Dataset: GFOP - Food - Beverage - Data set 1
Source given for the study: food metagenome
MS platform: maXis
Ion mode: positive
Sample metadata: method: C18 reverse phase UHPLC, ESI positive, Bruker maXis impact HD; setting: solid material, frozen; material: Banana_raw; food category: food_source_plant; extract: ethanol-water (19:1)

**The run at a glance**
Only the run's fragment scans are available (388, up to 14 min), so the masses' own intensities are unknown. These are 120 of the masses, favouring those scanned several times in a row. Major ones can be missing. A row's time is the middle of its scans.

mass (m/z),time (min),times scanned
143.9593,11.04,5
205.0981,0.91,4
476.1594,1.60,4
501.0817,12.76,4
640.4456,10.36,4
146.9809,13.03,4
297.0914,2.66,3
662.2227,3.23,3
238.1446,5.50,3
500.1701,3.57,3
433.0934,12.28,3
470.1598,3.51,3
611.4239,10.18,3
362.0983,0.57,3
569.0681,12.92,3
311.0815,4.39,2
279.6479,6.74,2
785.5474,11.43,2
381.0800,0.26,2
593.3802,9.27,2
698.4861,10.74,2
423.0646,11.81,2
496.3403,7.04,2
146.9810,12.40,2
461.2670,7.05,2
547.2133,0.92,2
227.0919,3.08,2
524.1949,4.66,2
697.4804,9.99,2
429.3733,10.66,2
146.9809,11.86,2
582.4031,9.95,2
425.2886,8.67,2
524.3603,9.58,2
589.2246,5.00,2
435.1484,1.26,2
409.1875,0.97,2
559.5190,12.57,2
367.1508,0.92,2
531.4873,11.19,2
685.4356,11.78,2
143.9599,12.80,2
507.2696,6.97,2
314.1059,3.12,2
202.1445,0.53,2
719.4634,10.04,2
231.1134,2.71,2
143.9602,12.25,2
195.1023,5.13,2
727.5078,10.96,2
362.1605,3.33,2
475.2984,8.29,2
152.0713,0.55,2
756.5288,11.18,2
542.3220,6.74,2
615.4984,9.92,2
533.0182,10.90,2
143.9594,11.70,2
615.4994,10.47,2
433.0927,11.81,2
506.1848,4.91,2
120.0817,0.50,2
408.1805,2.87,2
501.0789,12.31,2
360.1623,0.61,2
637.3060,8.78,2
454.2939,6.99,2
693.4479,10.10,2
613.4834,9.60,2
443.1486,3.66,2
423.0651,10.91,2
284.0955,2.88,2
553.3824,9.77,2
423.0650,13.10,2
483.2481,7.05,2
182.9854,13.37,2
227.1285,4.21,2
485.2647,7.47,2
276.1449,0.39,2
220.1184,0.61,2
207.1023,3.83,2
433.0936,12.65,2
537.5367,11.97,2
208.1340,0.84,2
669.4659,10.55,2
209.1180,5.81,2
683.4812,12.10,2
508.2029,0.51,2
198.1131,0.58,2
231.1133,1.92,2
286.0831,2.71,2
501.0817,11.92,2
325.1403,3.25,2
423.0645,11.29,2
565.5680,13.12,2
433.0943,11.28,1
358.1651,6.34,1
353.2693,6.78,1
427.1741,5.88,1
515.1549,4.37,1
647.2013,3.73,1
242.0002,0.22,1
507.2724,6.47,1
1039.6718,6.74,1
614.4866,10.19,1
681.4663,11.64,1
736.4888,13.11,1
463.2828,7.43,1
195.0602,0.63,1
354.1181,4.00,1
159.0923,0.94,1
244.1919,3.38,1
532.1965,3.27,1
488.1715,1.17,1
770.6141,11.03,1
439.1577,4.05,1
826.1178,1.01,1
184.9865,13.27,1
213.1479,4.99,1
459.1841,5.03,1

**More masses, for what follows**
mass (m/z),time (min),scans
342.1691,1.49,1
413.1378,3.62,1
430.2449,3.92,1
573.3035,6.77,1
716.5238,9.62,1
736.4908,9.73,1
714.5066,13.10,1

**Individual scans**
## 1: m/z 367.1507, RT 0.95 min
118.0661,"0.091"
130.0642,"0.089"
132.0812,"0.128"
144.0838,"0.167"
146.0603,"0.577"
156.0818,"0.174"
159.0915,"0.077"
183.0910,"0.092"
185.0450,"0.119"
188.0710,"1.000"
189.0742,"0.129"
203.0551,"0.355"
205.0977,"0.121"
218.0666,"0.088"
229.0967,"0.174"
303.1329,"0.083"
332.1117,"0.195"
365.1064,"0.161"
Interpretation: Tentatively 1-beta-D-Glucopyranosyl-L-tryptophan, NC(Cc1cn(C2OC(CO)C(O)C(O)C2O)c2ccccc12)C(=O)O (C17H22N2O7, [M+H]+). (p = 0.69). Likely class: Nucleoside and nucleotide analogues.
Chance of each structure for C17H22N2O7 [M+H]+:
1-beta-D-Glucopyranosyl-L-tryptophan, NC(Cc1cn(C2OC(CO)C(O)C(O)C2O)c2ccccc12)C(=O)O (0.69)
Tryptophan 2-C-mannoside, NC(Cc1c(C2OC(CO)C(O)C(O)C2O)[nH]c2ccccc12)C(=O)O (0.09)
something else (0.22)
Peak formulas, by exact mass:
118.0661 = C8H8N+
132.0812 = C9H10N+
146.0603 = C9H8NO+
156.0818 = C11H10N+
185.0450 = C8H9O5+ loss of C9H14N2O2
188.0710 = C11H10NO2+ loss of C6H13NO5
205.0977 = C11H13N2O2+ loss of C6H10O5
218.0666 = C8H12NO6+ loss of C9H11NO
229.0967 = C10H15NO5+•

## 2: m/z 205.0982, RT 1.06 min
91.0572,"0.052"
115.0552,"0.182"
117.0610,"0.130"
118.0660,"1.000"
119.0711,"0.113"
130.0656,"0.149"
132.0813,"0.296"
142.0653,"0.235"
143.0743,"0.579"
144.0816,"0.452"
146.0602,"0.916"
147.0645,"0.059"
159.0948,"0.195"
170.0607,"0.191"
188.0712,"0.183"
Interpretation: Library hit: Tryptophan; C11H12N2O2; [M+H]+; NC(Cc1c[nH]c2ccccc12)C(=O)O. No standard was run, so an isomer is possible.
Peak formulas, by exact mass:
115.0552 = C9H7+ loss of C2H6N2O2
118.0660 = C8H8N+ from *c1c[nH]c2ccccc12
130.0656 = C9H8N+ indolylmethyl (quinolinium)
132.0813 = C9H10N+ from *Cc1c[nH]c2ccccc12
142.0653 = C10H8N+ loss of CH5NO2
143.0743 = C10H9N+•
144.0816 = C10H10N+ loss of CH3NO2
146.0602 = C9H8NO+ loss of C2H5NO
170.0607 = C11H8NO+ loss of H2O + NH3
188.0712 = C11H10NO2+ loss of NH3

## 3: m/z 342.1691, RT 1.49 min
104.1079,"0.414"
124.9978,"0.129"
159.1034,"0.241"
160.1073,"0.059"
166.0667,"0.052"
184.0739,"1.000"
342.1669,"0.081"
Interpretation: A weak lead: LPC 5:0, C13H28NO7P, [M+H]+. (p = 0.52).
Peak formulas, by exact mass:
104.1079 = C5H14NO+
159.1034 = C8H15O3+ loss of C5H14NO4P
166.0667 = C12H8N+
184.0739 = C5H15NO4P+ loss of C8H14O3
342.1669 = C13H29NO7P+ precursor

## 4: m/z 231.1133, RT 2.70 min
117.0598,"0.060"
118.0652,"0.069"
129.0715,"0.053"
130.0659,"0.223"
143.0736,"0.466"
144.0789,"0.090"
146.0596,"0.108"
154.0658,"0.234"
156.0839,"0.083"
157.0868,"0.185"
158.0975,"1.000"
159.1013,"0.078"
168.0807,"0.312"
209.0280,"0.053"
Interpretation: [M+H]+ of Tetrahydroharman-3-carboxylic acid (C13H14N2O2); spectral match. CC1NC(C(=O)O)Cc2c1[nH]c1ccccc21 No standard was run, so an isomer is possible.
Peak formulas, by exact mass:
118.0652 = C8H8N+ loss of C5H7NO2
130.0659 = C9H8N+ indolylmethyl (quinolinium)
143.0736 = C10H9N+•
154.0658 = C11H8N+ loss of C2H7NO2
158.0975 = C11H12N+ loss of C2H3NO2

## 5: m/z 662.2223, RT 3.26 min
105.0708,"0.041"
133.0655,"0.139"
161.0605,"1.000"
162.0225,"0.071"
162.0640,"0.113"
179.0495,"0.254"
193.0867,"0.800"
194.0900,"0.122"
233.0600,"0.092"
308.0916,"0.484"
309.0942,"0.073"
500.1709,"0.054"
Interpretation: Likely formula C27H39N3O14S ([M+H]+, ion C27H40N3O14S+). (p = 0.83).
Chance of each structure for C27H39N3O14S [M+H]+:
COc1cc(C=CCSCC(NC(=O)CCC(N)C(=O)O)C(=O)NCC(=O)O)cc(OC)c1OC1OC(CO)C(O)C(O)C1O (in silico) (0.21)
something else (0.79)
Peak formulas, by exact mass:
105.0708 = C8H9+
133.0655 = C9H9O+
161.0605 = C10H9O2+
162.0225 = C5H8NO3S+
193.0867 = C11H13O3+

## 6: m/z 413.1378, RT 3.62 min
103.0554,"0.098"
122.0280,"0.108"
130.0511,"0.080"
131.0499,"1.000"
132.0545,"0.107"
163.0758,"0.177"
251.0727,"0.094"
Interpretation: Level 2: C18H24N2O7S | [M+H]+ | O(C)c1cc(C=CCNC(CCC(=O)NC(CS)C(=O)O)C(=O)O)ccc1O Stereochemistry is not determined.
Peak formulas, by exact mass:
103.0554 = C8H7+
122.0280 = C3H8NO2S+
130.0511 = C5H8NO3+
131.0499 = C9H7O+
163.0758 = C10H11O2+ from *CC=Cc1ccc(O)c(OC)c1

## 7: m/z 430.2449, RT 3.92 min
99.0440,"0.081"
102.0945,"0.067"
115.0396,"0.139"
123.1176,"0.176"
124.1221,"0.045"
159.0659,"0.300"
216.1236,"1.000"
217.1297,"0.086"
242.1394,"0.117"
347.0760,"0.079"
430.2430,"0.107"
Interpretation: [M+H]+ of C21H35NO8, probably COC(=O)CCC(=O)OCCN1C(C)(C)CC(OC(=O)CCC(=O)OC)CC1(C)C. (p = 0.78). Likely class: Carboxylic acids and derivatives.
Chance of each structure for C21H35NO8 [M+H]+:
COC(=O)CCC(=O)OCCN1C(C)(C)CC(OC(=O)CCC(=O)OC)CC1(C)C (0.78)
something else (0.22)
Peak formulas, by exact mass:
99.0440 = C5H7O2+
115.0396 = C5H7O3+ from *C(=O)CCC(=O)OC
123.1176 = C9H15+
159.0659 = C7H11O4+ from *CCOC(=O)CCC(=O)OC
216.1236 = C10H18NO4+
242.1394 = C12H20NO4+ loss of C9H16O4
430.2430 = C21H36NO8+ precursor

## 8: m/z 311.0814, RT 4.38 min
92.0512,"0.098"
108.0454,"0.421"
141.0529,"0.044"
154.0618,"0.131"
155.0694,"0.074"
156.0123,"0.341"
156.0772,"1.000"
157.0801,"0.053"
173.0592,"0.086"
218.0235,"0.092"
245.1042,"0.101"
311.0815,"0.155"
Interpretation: [M+H]+ of C12H14N4O4S, probably Sulfadimethoxine, COc1cc(NS(=O)(=O)c2ccc(N)cc2)nc(OC)n1. (p = 0.79).
Chance of each structure for C12H14N4O4S [M+H]+:
Sulfadimethoxine, COc1cc(NS(=O)(=O)c2ccc(N)cc2)nc(OC)n1 (0.79)
sulphamoprine, COc1cc(OC)nc(NS(=O)(=O)c2ccc(N)cc2)n1 (0.09)
Sulfadoxine, COc1ncnc(NS(=O)(=O)c2ccc(N)cc2)c1OC (0.05)
something else (0.07)
Peak formulas, by exact mass:
108.0454 = C6H6NO+
154.0618 = C6H8N3O2+ from *Nc1cc(OC)nc(OC)n1
156.0123 = C6H6NO2S+ from *S(=O)(=O)c1ccc(N)cc1
156.0772 = C6H10N3O2+ from *Nc1cc(OC)nc(OC)n1
218.0235 = C6H8N3O4S+ from *S(=O)(=O)Nc1cc(OC)nc(OC)n1
245.1042 = C12H13N4O2+ loss of H2O2S
311.0815 = C12H15N4O4S+ precursor

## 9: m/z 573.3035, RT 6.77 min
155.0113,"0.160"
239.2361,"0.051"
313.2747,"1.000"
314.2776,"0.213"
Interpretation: Likely the lipid LPI 16:0 (C25H49O12P, [M+H]+). (p = 0.90).
Peak formulas, by exact mass:
155.0113 = C3H8O5P+
313.2747 = C19H37O3+

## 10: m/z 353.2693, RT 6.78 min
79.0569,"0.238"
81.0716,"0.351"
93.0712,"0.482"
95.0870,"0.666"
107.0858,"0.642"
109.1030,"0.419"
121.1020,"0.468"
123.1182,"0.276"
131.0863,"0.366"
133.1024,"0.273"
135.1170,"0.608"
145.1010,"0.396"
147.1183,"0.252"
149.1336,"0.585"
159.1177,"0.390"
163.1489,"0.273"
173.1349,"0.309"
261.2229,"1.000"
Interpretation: [M+H]+ of MG 18:3, C21H36O4. (p = 0.92).
Peak formulas, by exact mass:
93.0712 = C7H9+
95.0870 = C7H11+
107.0858 = C8H11+
121.1020 = C9H13+
123.1182 = C9H15+
131.0863 = C10H11+
133.1024 = C10H13+
135.1170 = C10H15+
147.1183 = C11H15+
149.1336 = C11H17+
159.1177 = C12H15+
163.1489 = C12H19+ loss of C9H18O4
261.2229 = C18H29O+ loss of C3H8O3

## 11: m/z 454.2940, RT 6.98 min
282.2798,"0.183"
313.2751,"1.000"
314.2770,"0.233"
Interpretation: LPE 16:0, C21H44NO7P, [M+H]+; lysophosphatidylethanolamine by its class-specific fragments.
Peak formulas, by exact mass:
282.2798 = C18H36NO+ loss of C3H9O6P
313.2751 = C19H37O3+ loss of C2H8NO4P

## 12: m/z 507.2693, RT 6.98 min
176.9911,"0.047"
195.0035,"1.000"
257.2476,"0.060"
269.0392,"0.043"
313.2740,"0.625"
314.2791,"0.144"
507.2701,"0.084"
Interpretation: Likely the lipid LPG 16:0 (C22H45O9P, [M+Na]+). (p = 0.85).
Peak formulas, by exact mass:
195.0035 = C3H9NaO6P+
313.2740 = C19H37O3+ loss of C3H8NaO6P
507.2701 = C22H45NaO9P+ precursor

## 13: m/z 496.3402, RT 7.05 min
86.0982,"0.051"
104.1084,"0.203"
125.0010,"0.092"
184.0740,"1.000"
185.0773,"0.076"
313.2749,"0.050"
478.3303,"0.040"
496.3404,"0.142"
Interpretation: LPC 16:0, C24H50NO7P, [M+H]+; lysophosphatidylcholine by its class-specific fragments.
Peak formulas, by exact mass:
104.1084 = C5H14NO+
125.0010 = C2H6O4P+
184.0740 = C5H15NO4P+
313.2749 = C19H37O3+ loss of C5H14NO4P
478.3303 = C24H49NO6P+ loss of H2O
496.3404 = C24H51NO7P+ precursor

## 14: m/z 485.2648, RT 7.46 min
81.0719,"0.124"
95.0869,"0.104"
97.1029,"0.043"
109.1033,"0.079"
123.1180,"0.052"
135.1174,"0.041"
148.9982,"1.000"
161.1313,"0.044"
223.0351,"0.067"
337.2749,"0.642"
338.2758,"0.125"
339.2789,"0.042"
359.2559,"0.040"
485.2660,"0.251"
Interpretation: [M+Na]+ of C23H43O7P; a weak lead is CCCCCC=CCC=CCCCCCCCC(=O)OCC(O)COP(=O)(O)OCC or something close to it. (p = 0.52). Likely class: Glycerophospholipids.
Chance of each structure for C23H43O7P [M+Na]+:
CCCCCC=CCC=CCCCCCCCC(=O)OCC(O)COP(=O)(O)OCC (0.35)
CCCCCC=CCC=CCCCCCCCC(=O)OCC(O)COP(=O)(OC)OC (in silico) (0.07)
something else (0.58)
Peak formulas, by exact mass:
95.0869 = C7H11+
123.1180 = C9H15+
135.1174 = C10H15+
148.9982 = C2H7NaO4P+
223.0351 = C5H13NaO6P+
359.2559 = C21H36NaO3+ loss of C2H7O4P
485.2660 = C23H43NaO7P+ precursor

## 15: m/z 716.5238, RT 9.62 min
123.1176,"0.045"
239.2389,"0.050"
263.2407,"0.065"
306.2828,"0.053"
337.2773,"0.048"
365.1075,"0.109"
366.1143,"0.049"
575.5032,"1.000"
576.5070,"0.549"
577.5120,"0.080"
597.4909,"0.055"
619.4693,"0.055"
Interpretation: Fragments are those of a phosphatidylethanolamine. Mass fits PE 34:2, C39H74NO8P, as [M+H]+.
Peak formulas, by exact mass:
123.1176 = C9H15+
239.2389 = C16H31O+
306.2828 = C20H36NO+
337.2773 = C21H37O3+
597.4909 = C32H70O7P+ loss of C7H5NO

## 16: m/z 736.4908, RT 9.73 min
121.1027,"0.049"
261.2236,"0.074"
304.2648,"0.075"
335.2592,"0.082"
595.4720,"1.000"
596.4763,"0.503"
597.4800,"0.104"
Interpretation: Fragments are those of a phosphatidylethanolamine. Mass fits PE 36:6, C41H70NO8P, as [M+H]+.
Peak formulas, by exact mass:
121.1027 = C9H13+
261.2236 = C18H29O+
304.2648 = C20H34NO+
335.2592 = C21H35O3+

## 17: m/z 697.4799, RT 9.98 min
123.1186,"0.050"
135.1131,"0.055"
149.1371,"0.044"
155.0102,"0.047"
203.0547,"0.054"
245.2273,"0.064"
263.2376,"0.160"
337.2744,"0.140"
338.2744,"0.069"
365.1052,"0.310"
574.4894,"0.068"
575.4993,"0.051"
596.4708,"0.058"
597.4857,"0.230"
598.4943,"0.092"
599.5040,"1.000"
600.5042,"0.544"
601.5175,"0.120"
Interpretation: A weak lead: PA 36:4, C39H69O8P, [M+H]+. (p = 0.51).
Peak formulas, by exact mass:
123.1186 = C9H15+
245.2273 = C18H29+
263.2376 = C18H31O+
337.2744 = C21H37O3+
599.5040 = C39H67O4+ loss of H3PO4

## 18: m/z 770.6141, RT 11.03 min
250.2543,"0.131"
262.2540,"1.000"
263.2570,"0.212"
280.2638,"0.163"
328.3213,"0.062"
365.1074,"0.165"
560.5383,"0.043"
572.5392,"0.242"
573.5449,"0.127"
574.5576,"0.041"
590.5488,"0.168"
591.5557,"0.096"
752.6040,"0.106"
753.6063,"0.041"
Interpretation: [M+H]+ of HexCer 38:2;O3, C44H83NO9. (p = 0.99).
Peak formulas, by exact mass:
250.2543 = C17H32N+
262.2540 = C18H32N+
280.2638 = C18H34NO+
328.3213 = C20H42NO2+
573.5449 = C42H69+
574.5576 = C38H72NO2+ loss of C6H12O7
590.5488 = C42H70O+•
591.5557 = C42H71O+
752.6040 = C44H82NO8+ loss of H2O

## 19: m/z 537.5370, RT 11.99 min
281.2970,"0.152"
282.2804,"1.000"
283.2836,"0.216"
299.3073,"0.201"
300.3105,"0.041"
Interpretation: [M+H]+ of C34H68N2O2; a weak lead is N-[2-(hexadecanoylamino)ethyl]hexadecanamide, CCCCCCCCCCCCCCCC(=O)NCCNC(=O)CCCCCCCCCCCCCCC or something close to it. (p = 0.68). Likely class: Fatty Acyls.
Peak formulas, by exact mass:
281.2970 = C18H37N2+
282.2804 = C18H36NO+
299.3073 = C18H39N2O+

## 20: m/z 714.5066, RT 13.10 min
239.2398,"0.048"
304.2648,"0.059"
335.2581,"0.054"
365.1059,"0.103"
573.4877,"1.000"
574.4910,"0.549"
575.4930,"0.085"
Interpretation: Lipid: PE 34:3 (C39H72NO8P, [M+H]+).
Peak formulas, by exact mass:
239.2398 = C16H31O+
304.2648 = C20H34NO+

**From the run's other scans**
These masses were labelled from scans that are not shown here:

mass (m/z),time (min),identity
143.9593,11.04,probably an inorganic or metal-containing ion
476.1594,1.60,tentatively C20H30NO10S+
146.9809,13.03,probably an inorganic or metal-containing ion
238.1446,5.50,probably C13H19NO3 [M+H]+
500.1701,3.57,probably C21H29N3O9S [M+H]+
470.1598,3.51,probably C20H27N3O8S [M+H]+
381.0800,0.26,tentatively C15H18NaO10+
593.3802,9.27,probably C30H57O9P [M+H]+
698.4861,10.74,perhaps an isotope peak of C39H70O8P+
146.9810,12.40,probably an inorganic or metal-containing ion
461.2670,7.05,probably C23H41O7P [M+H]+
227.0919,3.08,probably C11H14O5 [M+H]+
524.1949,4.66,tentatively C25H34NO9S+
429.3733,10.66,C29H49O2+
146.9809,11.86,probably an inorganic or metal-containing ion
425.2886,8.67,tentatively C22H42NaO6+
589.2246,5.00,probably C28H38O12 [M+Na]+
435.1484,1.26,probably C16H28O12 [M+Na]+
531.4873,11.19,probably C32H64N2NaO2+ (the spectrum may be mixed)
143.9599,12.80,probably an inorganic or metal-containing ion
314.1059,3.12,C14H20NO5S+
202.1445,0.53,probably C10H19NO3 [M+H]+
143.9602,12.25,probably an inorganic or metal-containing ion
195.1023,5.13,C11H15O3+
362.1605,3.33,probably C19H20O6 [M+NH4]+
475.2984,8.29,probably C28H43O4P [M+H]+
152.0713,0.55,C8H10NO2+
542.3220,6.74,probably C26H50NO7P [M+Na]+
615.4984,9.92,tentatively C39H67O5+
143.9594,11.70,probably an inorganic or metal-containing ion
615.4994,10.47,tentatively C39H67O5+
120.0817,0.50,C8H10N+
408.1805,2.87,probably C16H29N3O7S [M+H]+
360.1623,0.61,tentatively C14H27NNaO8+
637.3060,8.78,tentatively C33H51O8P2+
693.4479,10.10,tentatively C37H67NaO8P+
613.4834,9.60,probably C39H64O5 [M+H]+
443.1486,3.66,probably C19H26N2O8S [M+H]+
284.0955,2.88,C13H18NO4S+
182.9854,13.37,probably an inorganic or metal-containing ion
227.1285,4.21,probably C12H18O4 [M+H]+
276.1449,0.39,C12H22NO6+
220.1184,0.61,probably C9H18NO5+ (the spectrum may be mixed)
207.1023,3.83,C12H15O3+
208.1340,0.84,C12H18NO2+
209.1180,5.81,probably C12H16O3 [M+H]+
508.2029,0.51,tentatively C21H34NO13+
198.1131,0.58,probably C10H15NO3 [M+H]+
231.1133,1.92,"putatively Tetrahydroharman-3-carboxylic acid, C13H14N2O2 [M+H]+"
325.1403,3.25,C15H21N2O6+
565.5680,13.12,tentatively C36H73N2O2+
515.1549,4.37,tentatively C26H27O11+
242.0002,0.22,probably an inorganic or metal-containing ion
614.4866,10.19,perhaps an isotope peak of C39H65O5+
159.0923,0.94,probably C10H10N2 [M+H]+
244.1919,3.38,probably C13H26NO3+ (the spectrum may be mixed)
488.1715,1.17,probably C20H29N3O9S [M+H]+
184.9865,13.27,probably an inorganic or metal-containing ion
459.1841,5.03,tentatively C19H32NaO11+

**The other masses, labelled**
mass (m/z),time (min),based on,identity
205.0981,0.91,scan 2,"putatively Tryptophan, C11H12N2O2 [M+H]+"
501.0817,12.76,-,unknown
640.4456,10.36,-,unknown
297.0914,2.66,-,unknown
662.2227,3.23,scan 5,probably C27H39N3O14S [M+H]+
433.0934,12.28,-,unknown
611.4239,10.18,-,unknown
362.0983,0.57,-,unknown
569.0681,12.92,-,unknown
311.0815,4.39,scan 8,"likely Sulfadimethoxine, C12H14N4O4S [M+H]+, often an added standard"
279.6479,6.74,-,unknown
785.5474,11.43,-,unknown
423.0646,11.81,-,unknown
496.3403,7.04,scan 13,"LPC 16:0, C24H50NO7P [M+H]+"
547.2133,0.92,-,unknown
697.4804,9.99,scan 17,"tentatively PA 36:4, C39H69O8P [M+H]+"
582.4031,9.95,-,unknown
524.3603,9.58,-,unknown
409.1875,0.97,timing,probably [2M+H]+ of the molecule that gives 205.0981 (putatively Tryptophan)
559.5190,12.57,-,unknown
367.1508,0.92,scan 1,"tentatively 1-beta-D-Glucopyranosyl-L-tryptophan, C17H22N2O7 [M+H]+"
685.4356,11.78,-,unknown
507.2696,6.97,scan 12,"likely LPG 16:0, C22H45O9P [M+Na]+"
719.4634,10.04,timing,probably [M+Na]+ of the molecule that gives 697.4804 (tentatively PA 36:4)
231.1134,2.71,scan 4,"putatively Tetrahydroharman-3-carboxylic acid, C13H14N2O2 [M+H]+"
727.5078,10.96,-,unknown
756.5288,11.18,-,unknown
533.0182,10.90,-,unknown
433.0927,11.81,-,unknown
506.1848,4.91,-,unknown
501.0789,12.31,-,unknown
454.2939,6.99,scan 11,"LPE 16:0, C21H44NO7P [M+H]+"
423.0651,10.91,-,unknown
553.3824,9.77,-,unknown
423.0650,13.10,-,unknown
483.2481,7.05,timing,probably [M+Na]+ of the molecule that gives 461.2670 (C23H41O7P)
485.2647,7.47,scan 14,"tentatively CCCCCC=CCC=CCCCCCCCC(=O)OCC(O)COP(=O)(O)OCC or an isomer, C23H43O7P [M+Na]+"
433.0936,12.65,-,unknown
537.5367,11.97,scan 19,"tentatively N-[2-(hexadecanoylamino)ethyl]hexadecanamide or an isomer, C34H68N2O2 [M+H]+, usually a lab contaminant"
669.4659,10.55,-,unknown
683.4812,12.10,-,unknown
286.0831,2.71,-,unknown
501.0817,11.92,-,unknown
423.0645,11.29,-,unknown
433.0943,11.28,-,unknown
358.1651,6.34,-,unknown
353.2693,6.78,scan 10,"MG 18:3, C21H36O4 [M+H]+"
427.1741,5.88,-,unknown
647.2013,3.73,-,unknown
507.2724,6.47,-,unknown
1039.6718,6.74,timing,probably [2M+H]+ of the molecule that gives 542.3220 (C26H50NO7P)
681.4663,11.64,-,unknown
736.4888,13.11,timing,probably [M+Na]+ of the molecule that gives 714.5066 (PE 34:3)
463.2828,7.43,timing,probably [M+H]+ of the molecule that gives 485.2647 (tentatively CCCCCC=CCC=CCCCCCCCC(=O)OCC(O)COP(=O)(O)OCC or an isomer)
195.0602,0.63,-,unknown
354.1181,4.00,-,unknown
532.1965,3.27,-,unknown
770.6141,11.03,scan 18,"HexCer 38:2;O3, C44H83NO9 [M+H]+"
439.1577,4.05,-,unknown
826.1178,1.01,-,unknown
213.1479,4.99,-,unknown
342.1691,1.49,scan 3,"tentatively LPC 5:0, C13H28NO7P [M+H]+, often an added standard"
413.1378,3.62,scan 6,"putatively COc1cc(C=CCNC(CCC(=O)NC(CS)C(=O)O)C(=O)O)ccc1O, C18H24N2O7S [M+H]+"
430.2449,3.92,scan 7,"likely COC(=O)CCC(=O)OCCN1C(C)(C)CC(OC(=O)CCC(=O)OC)CC1(C)C, C21H35NO8 [M+H]+, usually a lab contaminant"
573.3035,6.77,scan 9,"likely LPI 16:0, C25H49O12P [M+H]+"
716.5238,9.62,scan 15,"PE 34:2, C39H74NO8P [M+H]+"
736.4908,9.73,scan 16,"PE 36:6, C41H70NO8P [M+H]+"
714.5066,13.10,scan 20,"PE 34:3, C39H72NO8P [M+H]+"

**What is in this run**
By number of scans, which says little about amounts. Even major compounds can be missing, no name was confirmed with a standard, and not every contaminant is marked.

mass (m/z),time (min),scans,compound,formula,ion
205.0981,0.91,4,putatively Tryptophan,C11H12N2O2,[M+H]+
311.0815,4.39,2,"likely Sulfadimethoxine, often an added standard",C12H14N4O4S,[M+H]+
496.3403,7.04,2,LPC 16:0,C24H50NO7P,[M+H]+
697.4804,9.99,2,tentatively PA 36:4,C39H69O8P,[M+H]+
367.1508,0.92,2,tentatively 1-beta-D-Glucopyranosyl-L-tryptophan,C17H22N2O7,[M+H]+
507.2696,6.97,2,likely LPG 16:0,C22H45O9P,[M+Na]+
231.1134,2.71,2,putatively Tetrahydroharman-3-carboxylic acid,C13H14N2O2,[M+H]+
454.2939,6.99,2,LPE 16:0,C21H44NO7P,[M+H]+
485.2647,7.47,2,tentatively CCCCCC=CCC=CCCCCCCCC(=O)OCC(O)COP(=O)(O)OCC or an isomer,C23H43O7P,[M+Na]+
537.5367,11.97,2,"tentatively N-[2-(hexadecanoylamino)ethyl]hexadecanamide or an isomer, usually a lab contaminant",C34H68N2O2,[M+H]+
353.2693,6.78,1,MG 18:3,C21H36O4,[M+H]+
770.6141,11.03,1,HexCer 38:2;O3,C44H83NO9,[M+H]+
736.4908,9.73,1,PE 36:6,C41H70NO8P,[M+H]+
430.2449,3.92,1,"likely COC(=O)CCC(=O)OCCN1C(C)(C)CC(OC(=O)CCC(=O)OC)CC1(C)C, usually a lab contaminant",C21H35NO8,[M+H]+
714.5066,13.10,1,PE 34:3,C39H72NO8P,[M+H]+
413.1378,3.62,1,putatively COc1cc(C=CCNC(CCC(=O)NC(CS)C(=O)O)C(=O)O)ccc1O,C18H24N2O7S,[M+H]+
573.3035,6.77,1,likely LPI 16:0,C25H49O12P,[M+H]+
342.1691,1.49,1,"tentatively LPC 5:0, often an added standard",C13H28NO7P,[M+H]+
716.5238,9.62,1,PE 34:2,C39H74NO8P,[M+H]+